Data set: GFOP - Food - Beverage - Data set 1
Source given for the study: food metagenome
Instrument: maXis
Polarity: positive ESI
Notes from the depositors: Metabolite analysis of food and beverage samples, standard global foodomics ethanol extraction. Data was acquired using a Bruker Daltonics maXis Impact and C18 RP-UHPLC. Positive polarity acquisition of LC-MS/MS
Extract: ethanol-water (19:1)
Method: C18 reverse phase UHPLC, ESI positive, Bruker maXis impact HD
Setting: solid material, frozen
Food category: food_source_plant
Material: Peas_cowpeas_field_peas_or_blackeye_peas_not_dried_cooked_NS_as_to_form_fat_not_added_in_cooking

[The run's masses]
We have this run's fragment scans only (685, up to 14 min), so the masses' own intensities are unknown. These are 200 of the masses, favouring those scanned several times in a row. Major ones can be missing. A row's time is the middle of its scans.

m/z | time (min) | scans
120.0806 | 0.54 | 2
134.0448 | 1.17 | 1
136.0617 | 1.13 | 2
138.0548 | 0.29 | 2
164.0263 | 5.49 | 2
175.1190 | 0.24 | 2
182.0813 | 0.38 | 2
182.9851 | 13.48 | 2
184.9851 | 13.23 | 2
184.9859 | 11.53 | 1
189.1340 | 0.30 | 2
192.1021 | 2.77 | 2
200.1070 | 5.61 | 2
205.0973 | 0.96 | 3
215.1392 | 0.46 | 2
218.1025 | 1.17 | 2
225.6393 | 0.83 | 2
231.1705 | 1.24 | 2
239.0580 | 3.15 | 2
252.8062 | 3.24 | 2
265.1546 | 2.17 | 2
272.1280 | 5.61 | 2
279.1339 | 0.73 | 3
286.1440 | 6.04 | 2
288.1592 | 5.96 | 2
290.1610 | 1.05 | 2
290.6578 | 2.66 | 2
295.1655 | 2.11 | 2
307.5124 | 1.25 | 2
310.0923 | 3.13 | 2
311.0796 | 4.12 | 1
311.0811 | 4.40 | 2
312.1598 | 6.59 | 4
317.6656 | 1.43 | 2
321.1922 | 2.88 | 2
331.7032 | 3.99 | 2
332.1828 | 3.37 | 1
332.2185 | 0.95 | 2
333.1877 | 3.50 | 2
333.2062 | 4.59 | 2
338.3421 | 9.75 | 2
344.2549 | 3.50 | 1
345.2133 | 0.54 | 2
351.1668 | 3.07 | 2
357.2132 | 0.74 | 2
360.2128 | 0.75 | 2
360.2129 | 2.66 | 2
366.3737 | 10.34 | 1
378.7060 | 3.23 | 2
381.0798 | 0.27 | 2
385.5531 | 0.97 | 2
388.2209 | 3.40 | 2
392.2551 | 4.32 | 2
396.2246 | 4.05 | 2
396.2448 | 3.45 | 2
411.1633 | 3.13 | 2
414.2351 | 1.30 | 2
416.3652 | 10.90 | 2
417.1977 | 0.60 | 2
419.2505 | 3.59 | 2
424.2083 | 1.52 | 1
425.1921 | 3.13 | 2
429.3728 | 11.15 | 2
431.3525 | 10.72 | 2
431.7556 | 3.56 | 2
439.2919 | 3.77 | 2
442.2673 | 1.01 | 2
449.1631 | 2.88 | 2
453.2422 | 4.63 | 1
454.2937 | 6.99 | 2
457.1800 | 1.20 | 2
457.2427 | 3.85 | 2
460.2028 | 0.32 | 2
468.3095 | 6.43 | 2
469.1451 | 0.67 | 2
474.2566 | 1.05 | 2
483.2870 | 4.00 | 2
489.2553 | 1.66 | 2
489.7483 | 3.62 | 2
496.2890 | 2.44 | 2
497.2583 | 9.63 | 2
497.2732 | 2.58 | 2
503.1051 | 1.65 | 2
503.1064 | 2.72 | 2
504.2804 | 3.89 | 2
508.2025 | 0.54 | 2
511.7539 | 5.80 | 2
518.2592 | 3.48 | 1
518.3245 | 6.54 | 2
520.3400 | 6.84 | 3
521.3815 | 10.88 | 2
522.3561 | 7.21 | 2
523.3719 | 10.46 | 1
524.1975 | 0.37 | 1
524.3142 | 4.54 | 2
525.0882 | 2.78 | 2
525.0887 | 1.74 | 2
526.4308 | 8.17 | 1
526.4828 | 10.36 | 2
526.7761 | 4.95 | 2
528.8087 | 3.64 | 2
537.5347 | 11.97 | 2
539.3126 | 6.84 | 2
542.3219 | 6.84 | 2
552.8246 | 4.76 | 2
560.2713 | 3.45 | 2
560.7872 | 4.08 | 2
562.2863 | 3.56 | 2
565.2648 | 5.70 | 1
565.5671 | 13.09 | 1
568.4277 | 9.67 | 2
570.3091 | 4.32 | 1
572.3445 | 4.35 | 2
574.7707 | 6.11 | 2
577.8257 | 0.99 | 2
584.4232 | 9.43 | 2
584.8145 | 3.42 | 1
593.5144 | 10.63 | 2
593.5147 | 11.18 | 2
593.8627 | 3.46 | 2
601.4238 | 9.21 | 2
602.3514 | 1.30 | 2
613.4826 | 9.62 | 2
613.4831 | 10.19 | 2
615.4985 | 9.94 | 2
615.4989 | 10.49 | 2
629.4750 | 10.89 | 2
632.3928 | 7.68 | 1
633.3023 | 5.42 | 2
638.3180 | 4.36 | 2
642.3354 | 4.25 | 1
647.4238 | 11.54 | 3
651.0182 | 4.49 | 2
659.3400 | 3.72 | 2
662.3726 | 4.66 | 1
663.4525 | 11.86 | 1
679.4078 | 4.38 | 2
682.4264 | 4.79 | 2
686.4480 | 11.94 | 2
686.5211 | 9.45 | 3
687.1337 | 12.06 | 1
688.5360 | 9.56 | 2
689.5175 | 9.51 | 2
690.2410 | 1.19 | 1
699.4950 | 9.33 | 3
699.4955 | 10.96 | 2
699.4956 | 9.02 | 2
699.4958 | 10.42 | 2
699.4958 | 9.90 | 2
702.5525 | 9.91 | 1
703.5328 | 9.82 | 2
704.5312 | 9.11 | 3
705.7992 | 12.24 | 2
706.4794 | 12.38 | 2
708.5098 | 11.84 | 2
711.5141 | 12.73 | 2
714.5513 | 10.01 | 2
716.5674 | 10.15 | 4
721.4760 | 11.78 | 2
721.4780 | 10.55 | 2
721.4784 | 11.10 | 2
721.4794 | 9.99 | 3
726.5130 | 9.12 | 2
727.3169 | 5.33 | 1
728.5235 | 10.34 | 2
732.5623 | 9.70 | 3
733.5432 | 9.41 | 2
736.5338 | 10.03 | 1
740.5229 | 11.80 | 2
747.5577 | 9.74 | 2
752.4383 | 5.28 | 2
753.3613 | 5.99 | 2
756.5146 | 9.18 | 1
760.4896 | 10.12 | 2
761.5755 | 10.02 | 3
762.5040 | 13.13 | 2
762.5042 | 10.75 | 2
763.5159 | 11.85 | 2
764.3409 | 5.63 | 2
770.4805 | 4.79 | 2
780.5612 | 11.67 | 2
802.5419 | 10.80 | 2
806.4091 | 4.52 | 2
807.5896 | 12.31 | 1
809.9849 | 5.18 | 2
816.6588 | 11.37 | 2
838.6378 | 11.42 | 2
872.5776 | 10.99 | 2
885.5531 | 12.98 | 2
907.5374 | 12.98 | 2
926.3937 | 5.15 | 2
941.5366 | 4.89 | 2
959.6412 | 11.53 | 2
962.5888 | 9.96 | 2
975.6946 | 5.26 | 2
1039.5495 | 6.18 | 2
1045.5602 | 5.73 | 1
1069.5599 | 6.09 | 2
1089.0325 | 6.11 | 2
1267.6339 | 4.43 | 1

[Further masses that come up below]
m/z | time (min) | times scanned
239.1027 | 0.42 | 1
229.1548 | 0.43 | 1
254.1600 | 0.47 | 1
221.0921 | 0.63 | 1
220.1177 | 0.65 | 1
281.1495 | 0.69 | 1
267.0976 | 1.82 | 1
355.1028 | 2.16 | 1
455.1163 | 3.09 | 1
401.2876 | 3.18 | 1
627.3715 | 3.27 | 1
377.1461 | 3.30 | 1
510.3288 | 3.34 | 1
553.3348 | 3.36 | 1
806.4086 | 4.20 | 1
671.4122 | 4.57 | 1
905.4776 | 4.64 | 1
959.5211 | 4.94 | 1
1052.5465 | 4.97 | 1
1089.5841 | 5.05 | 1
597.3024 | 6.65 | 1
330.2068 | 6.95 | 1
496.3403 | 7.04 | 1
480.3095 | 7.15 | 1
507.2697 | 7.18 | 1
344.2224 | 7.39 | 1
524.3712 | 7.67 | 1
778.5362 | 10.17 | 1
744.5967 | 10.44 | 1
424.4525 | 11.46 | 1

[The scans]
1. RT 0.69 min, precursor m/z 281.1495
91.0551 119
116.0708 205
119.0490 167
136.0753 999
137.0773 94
[M+H]+ of C14H20N2O4: Tyrosyl-Valine, CC(C)C(NC(=O)C(N)Cc1ccc(O)cc1)C(=O)O, or an isomer much like it. Confidence 0.96. Likely class: Carboxylic acids and derivatives.
Peak formulas, by exact mass: 136.0753 C8H10NO+; 119.0490 C8H7O+; 116.0708 C5H10NO2+; 91.0551 C7H7+

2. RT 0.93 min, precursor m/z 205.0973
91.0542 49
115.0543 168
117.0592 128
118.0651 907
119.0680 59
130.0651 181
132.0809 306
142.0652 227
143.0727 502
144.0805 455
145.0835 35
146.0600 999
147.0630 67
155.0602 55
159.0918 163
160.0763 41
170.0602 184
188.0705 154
C11H12N2O2, seen as [M+H]+. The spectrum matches Tryptophan, NC(Cc1c[nH]c2ccccc12)C(=O)O (MSI level 2).
Peak formulas, by exact mass: 188.0705 C11H10NO2+ (loss of NH3); 170.0602 C11H8NO+ (loss of H2O + NH3); 159.0918 C10H11N2+ tryptophan immonium; 146.0600 C9H8NO+ (loss of C2H5NO); 144.0805 C10H10N+ (loss of CH3NO2); 143.0727 C10H9N+•; 142.0652 C10H8N+ (loss of CH5NO2); 132.0809 C9H10N+ (*Cc1c[nH]c2ccccc12); 130.0651 C9H8N+ indolylmethyl (quinolinium); 118.0651 C8H8N+ (*c1c[nH]c2ccccc12); 115.0543 C9H7+ (loss of C2H6N2O2); 91.0542 C7H7+

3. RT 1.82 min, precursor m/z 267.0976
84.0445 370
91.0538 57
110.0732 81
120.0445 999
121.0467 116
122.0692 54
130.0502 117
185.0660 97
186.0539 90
[M+H]+ of C12H14N2O5; best candidate, uncertain: 2-[(4-amino-4-carboxybutanoyl)amino]benzoic acid, NC(CCC(=O)Nc1ccccc1C(=O)O)C(=O)O. Confidence 0.59. Likely class: Carboxylic acids and derivatives.
Peak formulas, by exact mass: 130.0502 C5H8NO3+; 120.0445 C7H6NO+; 91.0538 C7H7+; 84.0445 C4H6NO+
Chance of each structure for C12H14N2O5 [M+H]+: 2-[(4-amino-4-carboxybutanoyl)amino]benzoic acid, NC(CCC(=O)Nc1ccccc1C(=O)O)C(=O)O: 59%; other: 41%

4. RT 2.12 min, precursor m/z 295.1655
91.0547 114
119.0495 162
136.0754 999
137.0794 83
Level 2: H-Tyr-Leu-OH | C15H22N2O4 | [M+H]+ | CC(C)CC(NC(=O)C(N)Cc1ccc(O)cc1)C(=O)O Ambiguous: H-Tyr-Ile-OH (CCC(C)C(NC(=O)C(N)Cc1ccc(O)cc1)C(=O)O) fits too. Class: Carboxylic acids and derivatives.
Peak formulas, by exact mass: 136.0754 C8H10NO+; 119.0495 C8H7O+; 91.0547 C7H7+

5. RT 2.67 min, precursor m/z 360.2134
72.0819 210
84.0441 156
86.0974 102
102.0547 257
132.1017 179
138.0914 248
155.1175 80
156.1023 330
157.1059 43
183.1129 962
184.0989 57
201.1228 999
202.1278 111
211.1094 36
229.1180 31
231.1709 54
[M+H]+ of C16H29N3O6; a weak lead is Glu-Val-Leu, CC(C)CC(NC(=O)C(NC(=O)C(N)CCC(=O)O)C(C)C)C(=O)O or something close to it. Confidence 0.52.
Peak formulas, by exact mass: 231.1709 C11H23N2O3+; 201.1228 C9H17N2O3+; 183.1129 C9H15N2O2+; 156.1023 C8H14NO2+; 155.1175 C8H15N2O+; 138.0914 C8H12NO+; 132.1017 C6H14NO2+; 102.0547 C4H8NO2+; 86.0974 C5H12N+; 84.0441 C4H6NO+
Chance of each structure for C16H29N3O6 [M+H]+: Glu-Val-Leu, CC(C)CC(NC(=O)C(NC(=O)C(N)CCC(=O)O)C(C)C)C(=O)O: 32%; Glu-Val-Ile, CCC(C)C(NC(=O)C(NC(=O)C(N)CCC(=O)O)C(C)C)C(=O)O: 11%; other: 57%

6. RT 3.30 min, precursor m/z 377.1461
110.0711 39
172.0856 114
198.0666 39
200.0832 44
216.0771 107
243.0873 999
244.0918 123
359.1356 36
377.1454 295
Tentative: Riboflavin (C17H20N4O6, [M+H]+), Cc1cc2nc3c(=O)[nH]c(=O)nc-3n(CC(O)C(O)C(O)CO)c2cc1C, or a close isomer. (Organoheterocyclic compounds / Pteridines and derivatives).
Peak formulas, by exact mass: 377.1454 C17H21N4O6+ precursor; 359.1356 C17H19N4O5+ (loss of H2O); 198.0666 C11H8N3O+

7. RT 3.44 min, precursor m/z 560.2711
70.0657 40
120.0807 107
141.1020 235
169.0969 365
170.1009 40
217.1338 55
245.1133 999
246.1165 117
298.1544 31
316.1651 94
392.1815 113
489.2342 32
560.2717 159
Likely CC(N)C(=O)N1CCCC1C(=O)NC(Cc1ccccc1)C(=O)N1CCCC1C(=O)NC(CCC(=O)O)C(=O)O or a close isomer (C27H37N5O8, [M+H]+). Confidence 0.78. Likely class: Polypeptides.
Peak formulas, by exact mass: 560.2717 C27H38N5O8+ precursor; 392.1815 C19H26N3O6+; 316.1651 C17H22N3O3+; 245.1133 C10H17N2O5+; 217.1338 C13H17N2O+; 169.0969 C8H13N2O2+; 141.1020 C7H13N2O+; 120.0807 C8H10N+; 70.0657 C4H8N+

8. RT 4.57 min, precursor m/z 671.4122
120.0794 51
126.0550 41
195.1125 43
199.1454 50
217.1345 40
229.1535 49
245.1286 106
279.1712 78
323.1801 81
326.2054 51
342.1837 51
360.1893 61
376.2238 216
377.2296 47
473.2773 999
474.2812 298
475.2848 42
[M+H]+ of C35H54N6O7; a weak lead is CC(C)CC(NC(=O)C(Cc1ccccc1)NC(=O)C1CCCN1C(=O)C1CCCN1C(=O)C(NC(=O)C(N)C(C)C)C(C)C)C(=O)O or something close to it. Confidence 0.57.
Peak formulas, by exact mass: 376.2238 C20H30N3O4+; 279.1712 C15H23N2O3+; 245.1286 C14H17N2O2+; 195.1125 C10H15N2O2+; 126.0550 C6H8NO2+

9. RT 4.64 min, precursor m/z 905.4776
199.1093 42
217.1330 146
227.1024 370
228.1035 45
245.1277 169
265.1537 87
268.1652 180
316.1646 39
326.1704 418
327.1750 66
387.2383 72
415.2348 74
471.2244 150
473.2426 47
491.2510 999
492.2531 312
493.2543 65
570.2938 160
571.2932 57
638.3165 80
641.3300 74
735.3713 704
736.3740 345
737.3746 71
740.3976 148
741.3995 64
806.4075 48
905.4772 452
Likely CC(NC(=O)C(N)C(C)C)C(=O)N1CCCC1C(=O)NC(Cc1ccccc1)C(=O)N1CCCC1C(=O)NC(CCC(=O)O)C(=O)NC(C(=O)NC(Cc1ccccc1)C(=O)O)C(C)C or a close isomer (C46H64N8O11, [M+H]+). Confidence 0.78. Likely class: Carboxylic acids and derivatives.
Peak formulas, by exact mass: 905.4772 C46H65N8O11+ precursor; 806.4075 C41H56N7O10+ (loss of C5H9NO); 326.1704 C15H24N3O5+; 268.1652 C13H22N3O3+; 245.1277 C14H17N2O2+; 227.1024 C10H15N2O4+; 217.1330 C13H17N2O+

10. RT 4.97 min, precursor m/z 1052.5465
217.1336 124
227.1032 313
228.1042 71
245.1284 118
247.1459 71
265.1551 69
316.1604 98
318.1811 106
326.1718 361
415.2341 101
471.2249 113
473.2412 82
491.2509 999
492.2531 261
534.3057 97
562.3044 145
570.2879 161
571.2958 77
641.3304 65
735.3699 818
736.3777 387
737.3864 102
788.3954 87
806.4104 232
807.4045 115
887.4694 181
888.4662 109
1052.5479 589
[M+H]+ of C55H73N9O12; a weak lead is CC(NC(=O)C(NC(=O)C(N)Cc1ccccc1)C(C)C)C(=O)N1CCCC1C(=O)NC(Cc1ccccc1)C(=O)N1CCCC1C(=O)NC(CCC(=O)O)C(=O)NC(C(=O)NC(Cc1ccccc1)C(=O)O)C(C)C or something close to it. Confidence 0.67. Likely class: Carboxylic acids and derivatives.
Peak formulas, by exact mass: 1052.5479 C55H74N9O12+ precursor; 318.1811 C17H24N3O3+; 265.1551 C14H21N2O3+; 245.1284 C14H17N2O2+; 217.1336 C13H17N2O+

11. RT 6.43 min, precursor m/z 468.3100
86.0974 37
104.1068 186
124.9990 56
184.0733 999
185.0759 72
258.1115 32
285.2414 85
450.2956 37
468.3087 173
[M+H]+ of LPC 14:0, C22H46NO7P (rule-based lipid annotation).
Peak formulas, by exact mass: 468.3087 C22H47NO7P+ precursor; 285.2414 C17H33O3+; 184.0733 C5H15NO4P+; 124.9990 C2H6O4P+; 104.1068 C5H14NO+

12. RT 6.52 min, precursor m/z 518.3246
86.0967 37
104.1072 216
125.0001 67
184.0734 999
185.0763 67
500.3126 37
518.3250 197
Level 3: LPC 18:3 | C26H48NO7P | [M+H]+.
Peak formulas, by exact mass: 518.3250 C26H49NO7P+ precursor; 184.0734 C5H15NO4P+; 125.0001 C2H6O4P+; 104.1072 C5H14NO+

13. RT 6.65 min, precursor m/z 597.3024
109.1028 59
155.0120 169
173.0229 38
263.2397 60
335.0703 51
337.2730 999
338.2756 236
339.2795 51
A weak lead: LPI 18:2, C27H49O12P, [M+H]+. Confidence 0.67.
Peak formulas, by exact mass: 337.2730 C21H37O3+

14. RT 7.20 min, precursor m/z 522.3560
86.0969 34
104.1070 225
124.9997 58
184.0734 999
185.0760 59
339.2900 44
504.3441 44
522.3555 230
Lipid: LPC 18:1 (C26H52NO7P, [M+H]+).
Peak formulas, by exact mass: 522.3555 C26H53NO7P+ precursor; 504.3441 C26H51NO6P+ (loss of H2O); 339.2900 C21H39O3+; 184.0734 C5H15NO4P+; 124.9997 C2H6O4P+; 104.1070 C5H14NO+

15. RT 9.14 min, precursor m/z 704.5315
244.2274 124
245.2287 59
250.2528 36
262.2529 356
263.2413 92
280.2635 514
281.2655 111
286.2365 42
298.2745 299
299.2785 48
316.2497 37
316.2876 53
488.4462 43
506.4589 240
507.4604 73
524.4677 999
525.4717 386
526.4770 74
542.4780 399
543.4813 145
A weak lead: HexCer 32:1;O4, C38H73NO10, [M+H]+. Confidence 0.67.
Peak formulas, by exact mass: 542.4780 C32H64NO5+; 524.4677 C32H62NO4+; 298.2745 C18H36NO2+; 280.2635 C18H34NO+; 262.2529 C18H32N+; 244.2274 C14H30NO2+

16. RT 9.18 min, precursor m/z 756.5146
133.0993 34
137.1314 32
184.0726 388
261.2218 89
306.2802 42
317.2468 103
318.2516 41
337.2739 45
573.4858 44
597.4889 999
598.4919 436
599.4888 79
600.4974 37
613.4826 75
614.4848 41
A weak lead: PE 36:4;O, C41H74NO9P, [M+H]+. Confidence 0.60.
Peak formulas, by exact mass: 597.4889 C39H65O4+; 573.4858 C37H65O4+; 337.2739 C21H37O3+; 317.2468 C21H33O2+; 306.2802 C20H36NO+; 261.2218 C18H29O+; 184.0726 C5H15NO4P+

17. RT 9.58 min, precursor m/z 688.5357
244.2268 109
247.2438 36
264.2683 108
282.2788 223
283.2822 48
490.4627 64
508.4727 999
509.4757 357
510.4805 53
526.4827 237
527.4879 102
A weak lead: HexCer 32:1;O3, C38H73NO9, [M+H]+. Confidence 0.55.
Peak formulas, by exact mass: 526.4827 C32H64NO4+; 508.4727 C32H62NO3+; 490.4627 C32H60NO2+; 282.2788 C18H36NO+; 264.2683 C18H34N+; 244.2268 C14H30NO2+

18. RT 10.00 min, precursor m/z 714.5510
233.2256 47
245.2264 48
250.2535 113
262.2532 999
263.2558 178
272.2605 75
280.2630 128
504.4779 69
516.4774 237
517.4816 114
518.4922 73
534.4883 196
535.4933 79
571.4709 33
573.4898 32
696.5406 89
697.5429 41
A weak lead: HexCer 34:2;O3, C40H75NO9, [M+H]+. Confidence 0.53.
Peak formulas, by exact mass: 696.5406 C40H74NO8+ (loss of H2O); 534.4883 C34H64NO3+; 518.4922 C34H64NO2+; 516.4774 C34H62NO2+; 504.4779 C33H62NO2+; 280.2630 C18H34NO+; 262.2532 C18H32N+; 250.2535 C17H32N+; 245.2264 C18H29+; 233.2256 C17H29+

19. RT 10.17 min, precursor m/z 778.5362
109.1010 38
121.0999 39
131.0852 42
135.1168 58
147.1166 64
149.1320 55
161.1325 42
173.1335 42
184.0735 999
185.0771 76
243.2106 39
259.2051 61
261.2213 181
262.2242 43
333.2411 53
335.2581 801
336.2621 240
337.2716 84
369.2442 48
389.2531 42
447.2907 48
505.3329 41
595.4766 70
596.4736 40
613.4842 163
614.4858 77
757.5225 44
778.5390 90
Level 3: PC 36:6 | C44H76NO8P | [M+H]+.
Peak formulas, by exact mass: 778.5390 C44H77NO8P+ precursor; 613.4842 C39H65O5+; 335.2581 C21H35O3+; 261.2213 C18H29O+; 259.2051 C18H27O+; 184.0735 C5H15NO4P+; 173.1335 C13H17+; 161.1325 C12H17+; 149.1320 C11H17+; 147.1166 C11H15+; 135.1168 C10H15+; 131.0852 C10H11+

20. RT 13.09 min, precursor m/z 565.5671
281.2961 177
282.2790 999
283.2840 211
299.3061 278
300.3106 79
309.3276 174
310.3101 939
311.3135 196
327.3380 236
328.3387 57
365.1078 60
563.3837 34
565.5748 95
[M+H]+ of C36H72N2O2; a weak lead is N-[2-(hexadecanoylamino)ethyl]octadecanamide, CCCCCCCCCCCCCCCCCC(=O)NCCNC(=O)CCCCCCCCCCCCCCC or something close to it. Confidence 0.64.
Peak formulas, by exact mass: 327.3380 C20H43N2O+; 310.3101 C20H40NO+; 309.3276 C20H41N2+; 299.3061 C18H39N2O+; 282.2790 C18H36NO+; 281.2961 C18H37N2+

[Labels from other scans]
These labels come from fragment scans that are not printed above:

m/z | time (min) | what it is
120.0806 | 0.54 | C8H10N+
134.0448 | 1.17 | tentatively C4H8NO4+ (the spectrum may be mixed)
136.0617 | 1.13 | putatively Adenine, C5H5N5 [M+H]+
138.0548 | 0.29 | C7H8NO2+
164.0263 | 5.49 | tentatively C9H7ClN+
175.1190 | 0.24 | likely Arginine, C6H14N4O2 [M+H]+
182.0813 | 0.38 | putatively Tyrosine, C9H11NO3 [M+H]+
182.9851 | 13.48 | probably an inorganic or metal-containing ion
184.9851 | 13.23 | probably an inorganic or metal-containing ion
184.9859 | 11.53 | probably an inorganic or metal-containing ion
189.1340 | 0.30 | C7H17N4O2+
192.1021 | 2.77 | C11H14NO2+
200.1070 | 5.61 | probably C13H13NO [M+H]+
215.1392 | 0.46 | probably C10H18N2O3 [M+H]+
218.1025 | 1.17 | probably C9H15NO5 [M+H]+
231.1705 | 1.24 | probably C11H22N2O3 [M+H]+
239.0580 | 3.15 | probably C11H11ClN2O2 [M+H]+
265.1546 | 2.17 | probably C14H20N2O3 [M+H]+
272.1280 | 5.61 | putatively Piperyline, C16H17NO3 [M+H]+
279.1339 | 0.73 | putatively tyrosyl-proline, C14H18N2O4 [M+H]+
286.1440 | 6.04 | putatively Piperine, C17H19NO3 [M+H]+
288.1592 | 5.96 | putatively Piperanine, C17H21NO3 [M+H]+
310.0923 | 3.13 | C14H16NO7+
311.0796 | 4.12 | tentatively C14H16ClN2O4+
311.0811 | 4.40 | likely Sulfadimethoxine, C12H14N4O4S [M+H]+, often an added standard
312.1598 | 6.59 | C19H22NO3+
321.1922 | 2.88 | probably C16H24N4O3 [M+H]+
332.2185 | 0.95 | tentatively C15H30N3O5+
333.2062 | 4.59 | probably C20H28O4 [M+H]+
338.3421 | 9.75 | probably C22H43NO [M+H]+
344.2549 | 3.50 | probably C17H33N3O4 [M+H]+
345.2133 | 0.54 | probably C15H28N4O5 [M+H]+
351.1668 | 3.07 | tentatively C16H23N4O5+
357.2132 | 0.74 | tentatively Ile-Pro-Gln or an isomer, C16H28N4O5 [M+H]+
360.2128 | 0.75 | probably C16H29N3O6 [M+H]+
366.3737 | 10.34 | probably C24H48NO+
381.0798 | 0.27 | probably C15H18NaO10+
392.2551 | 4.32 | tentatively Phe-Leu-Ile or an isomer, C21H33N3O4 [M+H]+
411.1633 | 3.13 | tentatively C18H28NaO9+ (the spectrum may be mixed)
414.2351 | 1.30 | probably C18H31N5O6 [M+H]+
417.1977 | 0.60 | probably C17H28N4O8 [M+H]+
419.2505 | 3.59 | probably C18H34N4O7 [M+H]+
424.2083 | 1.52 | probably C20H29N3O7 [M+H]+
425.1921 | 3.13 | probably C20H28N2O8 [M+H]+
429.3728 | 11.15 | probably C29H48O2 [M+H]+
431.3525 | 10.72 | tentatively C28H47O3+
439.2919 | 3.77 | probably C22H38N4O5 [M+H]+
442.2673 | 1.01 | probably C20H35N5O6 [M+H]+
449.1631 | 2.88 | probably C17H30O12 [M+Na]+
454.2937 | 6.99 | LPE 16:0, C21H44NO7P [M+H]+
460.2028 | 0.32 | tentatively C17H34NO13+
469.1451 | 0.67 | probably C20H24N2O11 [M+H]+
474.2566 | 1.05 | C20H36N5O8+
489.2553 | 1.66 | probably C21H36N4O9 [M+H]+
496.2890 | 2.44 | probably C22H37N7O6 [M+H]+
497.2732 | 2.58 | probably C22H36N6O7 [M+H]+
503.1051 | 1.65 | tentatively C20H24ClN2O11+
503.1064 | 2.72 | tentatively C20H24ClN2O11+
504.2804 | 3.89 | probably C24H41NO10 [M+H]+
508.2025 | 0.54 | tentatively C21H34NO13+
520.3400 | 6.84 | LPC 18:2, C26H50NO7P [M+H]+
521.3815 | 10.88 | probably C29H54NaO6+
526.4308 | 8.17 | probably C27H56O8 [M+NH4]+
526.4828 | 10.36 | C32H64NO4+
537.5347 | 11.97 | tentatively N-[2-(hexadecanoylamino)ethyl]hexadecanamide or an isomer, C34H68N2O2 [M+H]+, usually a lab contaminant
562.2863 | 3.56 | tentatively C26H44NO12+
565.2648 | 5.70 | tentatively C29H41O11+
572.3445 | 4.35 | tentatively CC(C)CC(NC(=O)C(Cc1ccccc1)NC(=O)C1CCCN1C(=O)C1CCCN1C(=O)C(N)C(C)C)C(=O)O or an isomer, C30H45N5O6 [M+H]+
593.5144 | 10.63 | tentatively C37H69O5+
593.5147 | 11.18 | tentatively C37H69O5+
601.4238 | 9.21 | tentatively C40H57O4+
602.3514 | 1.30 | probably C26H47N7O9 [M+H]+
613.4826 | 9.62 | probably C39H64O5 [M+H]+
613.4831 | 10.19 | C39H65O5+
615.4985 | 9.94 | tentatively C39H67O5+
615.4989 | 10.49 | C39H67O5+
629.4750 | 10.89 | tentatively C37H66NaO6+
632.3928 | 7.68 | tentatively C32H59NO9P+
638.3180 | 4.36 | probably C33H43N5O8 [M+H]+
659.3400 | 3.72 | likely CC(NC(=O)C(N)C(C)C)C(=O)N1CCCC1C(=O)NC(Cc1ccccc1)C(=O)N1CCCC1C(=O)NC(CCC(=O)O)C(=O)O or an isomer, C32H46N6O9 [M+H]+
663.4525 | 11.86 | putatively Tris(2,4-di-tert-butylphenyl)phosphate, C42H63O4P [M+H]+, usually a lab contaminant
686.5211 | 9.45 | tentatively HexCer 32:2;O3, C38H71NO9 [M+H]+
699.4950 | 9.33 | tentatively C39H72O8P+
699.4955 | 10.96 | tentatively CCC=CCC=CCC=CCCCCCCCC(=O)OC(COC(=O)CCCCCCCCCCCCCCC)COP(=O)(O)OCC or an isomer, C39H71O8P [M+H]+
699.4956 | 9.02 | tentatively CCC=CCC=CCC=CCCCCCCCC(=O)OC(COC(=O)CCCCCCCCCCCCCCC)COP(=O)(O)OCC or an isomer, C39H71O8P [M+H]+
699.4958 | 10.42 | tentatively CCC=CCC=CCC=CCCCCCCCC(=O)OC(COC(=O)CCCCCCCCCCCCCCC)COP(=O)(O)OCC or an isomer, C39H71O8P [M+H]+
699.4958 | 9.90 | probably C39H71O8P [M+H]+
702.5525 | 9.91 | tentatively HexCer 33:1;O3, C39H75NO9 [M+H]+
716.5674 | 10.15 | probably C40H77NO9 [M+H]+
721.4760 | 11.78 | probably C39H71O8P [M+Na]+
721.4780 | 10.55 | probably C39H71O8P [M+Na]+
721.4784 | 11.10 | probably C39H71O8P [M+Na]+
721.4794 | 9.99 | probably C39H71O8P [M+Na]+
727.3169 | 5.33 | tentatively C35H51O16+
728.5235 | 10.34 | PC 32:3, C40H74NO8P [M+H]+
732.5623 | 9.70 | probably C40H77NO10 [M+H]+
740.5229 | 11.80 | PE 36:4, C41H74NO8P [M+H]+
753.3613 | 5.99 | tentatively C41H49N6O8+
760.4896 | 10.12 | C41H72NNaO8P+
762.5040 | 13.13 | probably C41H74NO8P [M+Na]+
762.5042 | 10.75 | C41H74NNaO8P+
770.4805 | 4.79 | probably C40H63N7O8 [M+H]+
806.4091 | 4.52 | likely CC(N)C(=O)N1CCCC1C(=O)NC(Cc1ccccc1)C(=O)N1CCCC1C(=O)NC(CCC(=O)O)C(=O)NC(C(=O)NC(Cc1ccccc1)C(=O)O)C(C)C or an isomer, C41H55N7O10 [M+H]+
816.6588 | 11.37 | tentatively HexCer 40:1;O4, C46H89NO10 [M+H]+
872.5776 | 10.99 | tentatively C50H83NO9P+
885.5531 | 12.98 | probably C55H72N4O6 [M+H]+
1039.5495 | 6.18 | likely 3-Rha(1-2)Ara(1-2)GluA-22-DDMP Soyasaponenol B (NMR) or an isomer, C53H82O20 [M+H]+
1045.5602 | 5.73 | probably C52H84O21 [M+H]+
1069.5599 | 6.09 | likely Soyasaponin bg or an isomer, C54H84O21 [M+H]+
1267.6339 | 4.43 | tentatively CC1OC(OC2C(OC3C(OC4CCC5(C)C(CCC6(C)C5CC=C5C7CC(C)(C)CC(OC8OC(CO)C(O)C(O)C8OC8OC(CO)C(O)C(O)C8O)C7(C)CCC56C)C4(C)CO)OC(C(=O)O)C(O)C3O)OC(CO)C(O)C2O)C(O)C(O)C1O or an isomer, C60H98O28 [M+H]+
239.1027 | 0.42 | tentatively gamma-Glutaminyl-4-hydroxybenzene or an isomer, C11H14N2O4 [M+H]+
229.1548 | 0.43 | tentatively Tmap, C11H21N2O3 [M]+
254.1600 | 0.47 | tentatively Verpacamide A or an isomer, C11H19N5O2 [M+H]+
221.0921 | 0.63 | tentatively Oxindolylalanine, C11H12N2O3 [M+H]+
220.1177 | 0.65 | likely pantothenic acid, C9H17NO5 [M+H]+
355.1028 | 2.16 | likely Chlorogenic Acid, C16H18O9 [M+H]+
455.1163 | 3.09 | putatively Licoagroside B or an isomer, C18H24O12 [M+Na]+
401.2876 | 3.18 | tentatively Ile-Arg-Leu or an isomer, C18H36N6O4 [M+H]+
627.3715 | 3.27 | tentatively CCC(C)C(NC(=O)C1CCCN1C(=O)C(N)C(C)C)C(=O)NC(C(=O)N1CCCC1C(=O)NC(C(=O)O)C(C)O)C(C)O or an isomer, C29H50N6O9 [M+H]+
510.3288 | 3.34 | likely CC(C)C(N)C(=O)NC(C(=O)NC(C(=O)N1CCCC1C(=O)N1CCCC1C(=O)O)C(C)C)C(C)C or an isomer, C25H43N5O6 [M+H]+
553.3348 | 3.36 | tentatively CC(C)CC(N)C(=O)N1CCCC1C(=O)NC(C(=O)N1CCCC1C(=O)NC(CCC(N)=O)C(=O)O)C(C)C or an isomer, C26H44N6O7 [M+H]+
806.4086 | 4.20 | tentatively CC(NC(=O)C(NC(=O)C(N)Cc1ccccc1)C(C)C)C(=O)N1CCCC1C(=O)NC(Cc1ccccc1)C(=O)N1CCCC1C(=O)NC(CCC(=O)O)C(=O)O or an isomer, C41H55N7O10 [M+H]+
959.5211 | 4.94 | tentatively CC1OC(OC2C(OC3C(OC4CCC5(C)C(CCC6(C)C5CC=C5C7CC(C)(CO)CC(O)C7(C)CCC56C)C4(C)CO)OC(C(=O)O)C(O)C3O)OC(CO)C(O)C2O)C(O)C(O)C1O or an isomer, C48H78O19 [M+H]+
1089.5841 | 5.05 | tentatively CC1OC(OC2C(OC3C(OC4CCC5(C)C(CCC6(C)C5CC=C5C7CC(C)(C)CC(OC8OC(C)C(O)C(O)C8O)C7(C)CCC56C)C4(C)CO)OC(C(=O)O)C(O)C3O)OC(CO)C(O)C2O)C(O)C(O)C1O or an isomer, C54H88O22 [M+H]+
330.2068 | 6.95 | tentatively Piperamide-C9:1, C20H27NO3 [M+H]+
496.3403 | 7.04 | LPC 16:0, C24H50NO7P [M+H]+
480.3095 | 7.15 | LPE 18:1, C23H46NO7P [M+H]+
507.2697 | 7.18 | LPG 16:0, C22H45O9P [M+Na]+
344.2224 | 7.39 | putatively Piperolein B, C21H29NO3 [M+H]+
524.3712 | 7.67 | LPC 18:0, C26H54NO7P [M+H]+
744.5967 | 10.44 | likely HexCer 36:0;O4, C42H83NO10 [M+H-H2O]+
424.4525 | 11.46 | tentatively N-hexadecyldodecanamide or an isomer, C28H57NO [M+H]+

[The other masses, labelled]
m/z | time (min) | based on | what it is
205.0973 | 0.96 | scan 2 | putatively Tryptophan, C11H12N2O2 [M+H]+
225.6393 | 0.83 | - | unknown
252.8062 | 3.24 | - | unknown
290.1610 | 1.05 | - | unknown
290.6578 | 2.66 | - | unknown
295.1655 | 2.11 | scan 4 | putatively H-Tyr-Leu-OH or an isomer, C15H22N2O4 [M+H]+
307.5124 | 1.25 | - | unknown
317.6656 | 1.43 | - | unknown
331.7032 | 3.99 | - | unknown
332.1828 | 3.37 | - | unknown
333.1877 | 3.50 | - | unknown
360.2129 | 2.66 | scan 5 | tentatively Glu-Val-Leu or an isomer, C16H29N3O6 [M+H]+
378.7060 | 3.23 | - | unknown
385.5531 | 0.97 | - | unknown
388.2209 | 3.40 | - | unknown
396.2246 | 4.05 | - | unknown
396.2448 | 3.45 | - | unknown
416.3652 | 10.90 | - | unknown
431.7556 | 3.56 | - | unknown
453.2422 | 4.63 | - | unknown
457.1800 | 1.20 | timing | probably [2M+Na]+ of the molecule that gives 218.1025 (C9H15NO5)
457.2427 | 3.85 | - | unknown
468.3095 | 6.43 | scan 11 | LPC 14:0, C22H46NO7P [M+H]+
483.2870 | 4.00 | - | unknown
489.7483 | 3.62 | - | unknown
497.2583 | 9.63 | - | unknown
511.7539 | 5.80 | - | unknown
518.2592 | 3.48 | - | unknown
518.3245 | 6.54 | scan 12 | LPC 18:3, C26H48NO7P [M+H]+
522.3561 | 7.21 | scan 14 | LPC 18:1, C26H52NO7P [M+H]+
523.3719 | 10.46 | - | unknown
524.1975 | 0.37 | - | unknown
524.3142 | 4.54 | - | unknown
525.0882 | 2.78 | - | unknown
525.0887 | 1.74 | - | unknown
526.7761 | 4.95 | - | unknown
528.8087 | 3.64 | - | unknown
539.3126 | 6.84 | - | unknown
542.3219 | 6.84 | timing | probably [M+Na]+ of the molecule that gives 520.3400 (LPC 18:2)
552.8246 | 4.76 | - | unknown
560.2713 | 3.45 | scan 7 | likely CC(N)C(=O)N1CCCC1C(=O)NC(Cc1ccccc1)C(=O)N1CCCC1C(=O)NC(CCC(=O)O)C(=O)O or an isomer, C27H37N5O8 [M+H]+
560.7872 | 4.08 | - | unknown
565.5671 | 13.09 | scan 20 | tentatively N-[2-(hexadecanoylamino)ethyl]octadecanamide or an isomer, C36H72N2O2 [M+H]+, usually a lab contaminant
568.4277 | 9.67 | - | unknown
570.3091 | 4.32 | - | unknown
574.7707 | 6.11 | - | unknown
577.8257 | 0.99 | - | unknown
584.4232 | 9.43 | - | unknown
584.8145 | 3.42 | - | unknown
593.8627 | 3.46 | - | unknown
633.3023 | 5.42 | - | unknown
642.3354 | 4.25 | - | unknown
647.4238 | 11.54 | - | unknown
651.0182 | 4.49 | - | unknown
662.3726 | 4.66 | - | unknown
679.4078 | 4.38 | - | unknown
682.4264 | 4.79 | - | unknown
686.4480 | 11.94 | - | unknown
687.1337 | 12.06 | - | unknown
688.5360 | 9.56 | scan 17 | tentatively HexCer 32:1;O3, C38H73NO9 [M+H]+
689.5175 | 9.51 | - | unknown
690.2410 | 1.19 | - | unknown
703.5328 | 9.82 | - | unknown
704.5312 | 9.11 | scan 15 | tentatively HexCer 32:1;O4, C38H73NO10 [M+H]+
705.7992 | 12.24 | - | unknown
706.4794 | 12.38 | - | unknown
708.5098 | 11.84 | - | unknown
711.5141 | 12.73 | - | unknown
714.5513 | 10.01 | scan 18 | tentatively HexCer 34:2;O3, C40H75NO9 [M+H]+
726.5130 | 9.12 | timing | probably [M+Na]+ of the molecule that gives 704.5312 (tentatively HexCer 32:1;O4)
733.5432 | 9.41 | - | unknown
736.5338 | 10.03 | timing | probably [M+Na]+ of the molecule that gives 714.5513 (tentatively HexCer 34:2;O3)
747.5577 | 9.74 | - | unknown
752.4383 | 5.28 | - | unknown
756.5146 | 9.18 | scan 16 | tentatively PE 36:4;O, C41H74NO9P [M+H]+
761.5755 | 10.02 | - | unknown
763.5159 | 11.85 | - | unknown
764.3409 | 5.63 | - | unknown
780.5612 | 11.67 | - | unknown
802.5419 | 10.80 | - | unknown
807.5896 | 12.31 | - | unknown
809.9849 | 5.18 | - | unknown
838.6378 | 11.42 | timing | probably [M+Na]+ of the molecule that gives 816.6588 (tentatively HexCer 40:1;O4)
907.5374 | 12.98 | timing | probably [M+Na]+ of the molecule that gives 885.5531 (C55H72N4O6)
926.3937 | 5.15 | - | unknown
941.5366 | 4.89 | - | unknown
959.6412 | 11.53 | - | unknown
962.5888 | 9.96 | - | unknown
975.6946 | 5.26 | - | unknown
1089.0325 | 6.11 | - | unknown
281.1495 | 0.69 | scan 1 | Tyrosyl-Valine or an isomer, C14H20N2O4 [M+H]+
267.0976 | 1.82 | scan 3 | tentatively 2-[(4-amino-4-carboxybutanoyl)amino]benzoic acid, C12H14N2O5 [M+H]+
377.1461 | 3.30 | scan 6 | tentatively Riboflavin or an isomer, C17H20N4O6 [M+H]+
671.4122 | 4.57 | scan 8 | tentatively CC(C)CC(NC(=O)C(Cc1ccccc1)NC(=O)C1CCCN1C(=O)C1CCCN1C(=O)C(NC(=O)C(N)C(C)C)C(C)C)C(=O)O or an isomer, C35H54N6O7 [M+H]+
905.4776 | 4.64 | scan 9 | likely CC(NC(=O)C(N)C(C)C)C(=O)N1CCCC1C(=O)NC(Cc1ccccc1)C(=O)N1CCCC1C(=O)NC(CCC(=O)O)C(=O)NC(C(=O)NC(Cc1ccccc1)C(=O)O)C(C)C or an isomer, C46H64N8O11 [M+H]+
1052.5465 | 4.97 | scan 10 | tentatively CC(NC(=O)C(NC(=O)C(N)Cc1ccccc1)C(C)C)C(=O)N1CCCC1C(=O)NC(Cc1ccccc1)C(=O)N1CCCC1C(=O)NC(CCC(=O)O)C(=O)NC(C(=O)NC(Cc1ccccc1)C(=O)O)C(C)C or an isomer, C55H73N9O12 [M+H]+
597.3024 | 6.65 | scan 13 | tentatively LPI 18:2, C27H49O12P [M+H]+
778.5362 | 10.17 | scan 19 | PC 36:6, C44H76NO8P [M+H]+

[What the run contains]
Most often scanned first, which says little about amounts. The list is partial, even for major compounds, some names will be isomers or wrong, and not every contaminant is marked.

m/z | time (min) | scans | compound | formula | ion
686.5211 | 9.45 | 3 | tentatively HexCer 32:2;O3 | C38H71NO9 | [M+H]+
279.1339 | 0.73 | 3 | putatively tyrosyl-proline | C14H18N2O4 | [M+H]+
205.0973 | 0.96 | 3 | putatively Tryptophan | C11H12N2O2 | [M+H]+
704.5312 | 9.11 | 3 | tentatively HexCer 32:1;O4 | C38H73NO10 | [M+H]+
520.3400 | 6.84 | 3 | LPC 18:2 | C26H50NO7P | [M+H]+
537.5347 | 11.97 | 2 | tentatively N-[2-(hexadecanoylamino)ethyl]hexadecanamide or an isomer, usually a lab contaminant | C34H68N2O2 | [M+H]+
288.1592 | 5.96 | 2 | putatively Piperanine | C17H21NO3 | [M+H]+
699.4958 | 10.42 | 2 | tentatively CCC=CCC=CCC=CCCCCCCCC(=O)OC(COC(=O)CCCCCCCCCCCCCCC)COP(=O)(O)OCC or an isomer | C39H71O8P | [M+H]+
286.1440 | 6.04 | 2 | putatively Piperine | C17H19NO3 | [M+H]+
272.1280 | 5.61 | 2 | putatively Piperyline | C16H17NO3 | [M+H]+
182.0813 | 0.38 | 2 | putatively Tyrosine | C9H11NO3 | [M+H]+
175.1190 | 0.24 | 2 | likely Arginine | C6H14N4O2 | [M+H]+
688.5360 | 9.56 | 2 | tentatively HexCer 32:1;O3 | C38H73NO9 | [M+H]+
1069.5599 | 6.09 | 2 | likely Soyasaponin bg or an isomer | C54H84O21 | [M+H]+
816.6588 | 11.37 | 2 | tentatively HexCer 40:1;O4 | C46H89NO10 | [M+H]+
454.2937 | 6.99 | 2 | LPE 16:0 | C21H44NO7P | [M+H]+
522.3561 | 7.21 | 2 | LPC 18:1 | C26H52NO7P | [M+H]+
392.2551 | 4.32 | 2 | tentatively Phe-Leu-Ile or an isomer | C21H33N3O4 | [M+H]+
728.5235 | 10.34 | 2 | PC 32:3 | C40H74NO8P | [M+H]+
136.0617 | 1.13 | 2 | putatively Adenine | C5H5N5 | [M+H]+
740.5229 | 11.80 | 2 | PE 36:4 | C41H74NO8P | [M+H]+
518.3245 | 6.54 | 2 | LPC 18:3 | C26H48NO7P | [M+H]+
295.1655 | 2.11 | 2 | putatively H-Tyr-Leu-OH or an isomer | C15H22N2O4 | [M+H]+
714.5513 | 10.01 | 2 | tentatively HexCer 34:2;O3 | C40H75NO9 | [M+H]+
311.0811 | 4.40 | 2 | likely Sulfadimethoxine, often an added standard | C12H14N4O4S | [M+H]+
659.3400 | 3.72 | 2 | likely CC(NC(=O)C(N)C(C)C)C(=O)N1CCCC1C(=O)NC(Cc1ccccc1)C(=O)N1CCCC1C(=O)NC(CCC(=O)O)C(=O)O or an isomer | C32H46N6O9 | [M+H]+
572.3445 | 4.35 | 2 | tentatively CC(C)CC(NC(=O)C(Cc1ccccc1)NC(=O)C1CCCN1C(=O)C1CCCN1C(=O)C(N)C(C)C)C(=O)O or an isomer | C30H45N5O6 | [M+H]+
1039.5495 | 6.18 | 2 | likely 3-Rha(1-2)Ara(1-2)GluA-22-DDMP Soyasaponenol B (NMR) or an isomer | C53H82O20 | [M+H]+
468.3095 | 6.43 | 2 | LPC 14:0 | C22H46NO7P | [M+H]+
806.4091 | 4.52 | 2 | likely CC(N)C(=O)N1CCCC1C(=O)NC(Cc1ccccc1)C(=O)N1CCCC1C(=O)NC(CCC(=O)O)C(=O)NC(C(=O)NC(Cc1ccccc1)C(=O)O)C(C)C or an isomer | C41H55N7O10 | [M+H]+
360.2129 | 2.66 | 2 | tentatively Glu-Val-Leu or an isomer | C16H29N3O6 | [M+H]+
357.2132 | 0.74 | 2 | tentatively Ile-Pro-Gln or an isomer | C16H28N4O5 | [M+H]+
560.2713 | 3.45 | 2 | likely CC(N)C(=O)N1CCCC1C(=O)NC(Cc1ccccc1)C(=O)N1CCCC1C(=O)NC(CCC(=O)O)C(=O)O or an isomer | C27H37N5O8 | [M+H]+
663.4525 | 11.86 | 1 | putatively Tris(2,4-di-tert-butylphenyl)phosphate, usually a lab contaminant | C42H63O4P | [M+H]+
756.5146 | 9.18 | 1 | tentatively PE 36:4;O | C41H74NO9P | [M+H]+
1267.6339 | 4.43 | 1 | tentatively CC1OC(OC2C(OC3C(OC4CCC5(C)C(CCC6(C)C5CC=C5C7CC(C)(C)CC(OC8OC(CO)C(O)C(O)C8OC8OC(CO)C(O)C(O)C8O)C7(C)CCC56C)C4(C)CO)OC(C(=O)O)C(O)C3O)OC(CO)C(O)C2O)C(O)C(O)C1O or an isomer | C60H98O28 | [M+H]+
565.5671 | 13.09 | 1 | tentatively N-[2-(hexadecanoylamino)ethyl]octadecanamide or an isomer, usually a lab contaminant | C36H72N2O2 | [M+H]+
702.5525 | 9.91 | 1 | tentatively HexCer 33:1;O3 | C39H75NO9 | [M+H]+
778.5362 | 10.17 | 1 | PC 36:6 | C44H76NO8P | [M+H]+
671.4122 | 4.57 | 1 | tentatively CC(C)CC(NC(=O)C(Cc1ccccc1)NC(=O)C1CCCN1C(=O)C1CCCN1C(=O)C(NC(=O)C(N)C(C)C)C(C)C)C(=O)O or an isomer | C35H54N6O7 | [M+H]+
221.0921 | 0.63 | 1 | tentatively Oxindolylalanine | C11H12N2O3 | [M+H]+
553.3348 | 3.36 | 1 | tentatively CC(C)CC(N)C(=O)N1CCCC1C(=O)NC(C(=O)N1CCCC1C(=O)NC(CCC(N)=O)C(=O)O)C(C)C or an isomer | C26H44N6O7 | [M+H]+
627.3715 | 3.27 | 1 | tentatively CCC(C)C(NC(=O)C1CCCN1C(=O)C(N)C(C)C)C(=O)NC(C(=O)N1CCCC1C(=O)NC(C(=O)O)C(C)O)C(C)O or an isomer | C29H50N6O9 | [M+H]+
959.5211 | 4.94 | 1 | tentatively CC1OC(OC2C(OC3C(OC4CCC5(C)C(CCC6(C)C5CC=C5C7CC(C)(CO)CC(O)C7(C)CCC56C)C4(C)CO)OC(C(=O)O)C(O)C3O)OC(CO)C(O)C2O)C(O)C(O)C1O or an isomer | C48H78O19 | [M+H]+
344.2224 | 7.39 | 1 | putatively Piperolein B | C21H29NO3 | [M+H]+
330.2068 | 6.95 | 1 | tentatively Piperamide-C9:1 | C20H27NO3 | [M+H]+
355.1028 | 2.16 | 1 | likely Chlorogenic Acid | C16H18O9 | [M+H]+
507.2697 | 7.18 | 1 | LPG 16:0 | C22H45O9P | [M+Na]+
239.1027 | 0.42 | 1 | tentatively gamma-Glutaminyl-4-hydroxybenzene or an isomer | C11H14N2O4 | [M+H]+
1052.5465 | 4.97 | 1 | tentatively CC(NC(=O)C(NC(=O)C(N)Cc1ccccc1)C(C)C)C(=O)N1CCCC1C(=O)NC(Cc1ccccc1)C(=O)N1CCCC1C(=O)NC(CCC(=O)O)C(=O)NC(C(=O)NC(Cc1ccccc1)C(=O)O)C(C)C or an isomer | C55H73N9O12 | [M+H]+
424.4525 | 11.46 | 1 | tentatively N-hexadecyldodecanamide or an isomer | C28H57NO | [M+H]+
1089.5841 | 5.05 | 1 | tentatively CC1OC(OC2C(OC3C(OC4CCC5(C)C(CCC6(C)C5CC=C5C7CC(C)(C)CC(OC8OC(C)C(O)C(O)C8O)C7(C)CCC56C)C4(C)CO)OC(C(=O)O)C(O)C3O)OC(CO)C(O)C2O)C(O)C(O)C1O or an isomer | C54H88O22 | [M+H]+
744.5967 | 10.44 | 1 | likely HexCer 36:0;O4 | C42H83NO10 | [M+H-H2O]+
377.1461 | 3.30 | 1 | tentatively Riboflavin or an isomer | C17H20N4O6 | [M+H]+
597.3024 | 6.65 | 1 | tentatively LPI 18:2 | C27H49O12P | [M+H]+
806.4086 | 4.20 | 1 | tentatively CC(NC(=O)C(NC(=O)C(N)Cc1ccccc1)C(C)C)C(=O)N1CCCC1C(=O)NC(Cc1ccccc1)C(=O)N1CCCC1C(=O)NC(CCC(=O)O)C(=O)O or an isomer | C41H55N7O10 | [M+H]+
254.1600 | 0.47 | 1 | tentatively Verpacamide A or an isomer | C11H19N5O2 | [M+H]+
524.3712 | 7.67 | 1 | LPC 18:0 | C26H54NO7P | [M+H]+
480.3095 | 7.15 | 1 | LPE 18:1 | C23H46NO7P | [M+H]+
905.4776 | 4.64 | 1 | likely CC(NC(=O)C(N)C(C)C)C(=O)N1CCCC1C(=O)NC(Cc1ccccc1)C(=O)N1CCCC1C(=O)NC(CCC(=O)O)C(=O)NC(C(=O)NC(Cc1ccccc1)C(=O)O)C(C)C or an isomer | C46H64N8O11 | [M+H]+
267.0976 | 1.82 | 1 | tentatively 2-[(4-amino-4-carboxybutanoyl)amino]benzoic acid | C12H14N2O5 | [M+H]+
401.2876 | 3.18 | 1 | tentatively Ile-Arg-Leu or an isomer | C18H36N6O4 | [M+H]+
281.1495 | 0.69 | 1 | Tyrosyl-Valine or an isomer | C14H20N2O4 | [M+H]+
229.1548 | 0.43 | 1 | tentatively Tmap | C11H21N2O3 | [M]+
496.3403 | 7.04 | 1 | LPC 16:0 | C24H50NO7P | [M+H]+
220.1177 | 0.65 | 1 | likely pantothenic acid | C9H17NO5 | [M+H]+
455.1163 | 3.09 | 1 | putatively Licoagroside B or an isomer | C18H24O12 | [M+Na]+
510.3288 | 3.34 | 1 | likely CC(C)C(N)C(=O)NC(C(=O)NC(C(=O)N1CCCC1C(=O)N1CCCC1C(=O)O)C(C)C)C(C)C or an isomer | C25H43N5O6 | [M+H]+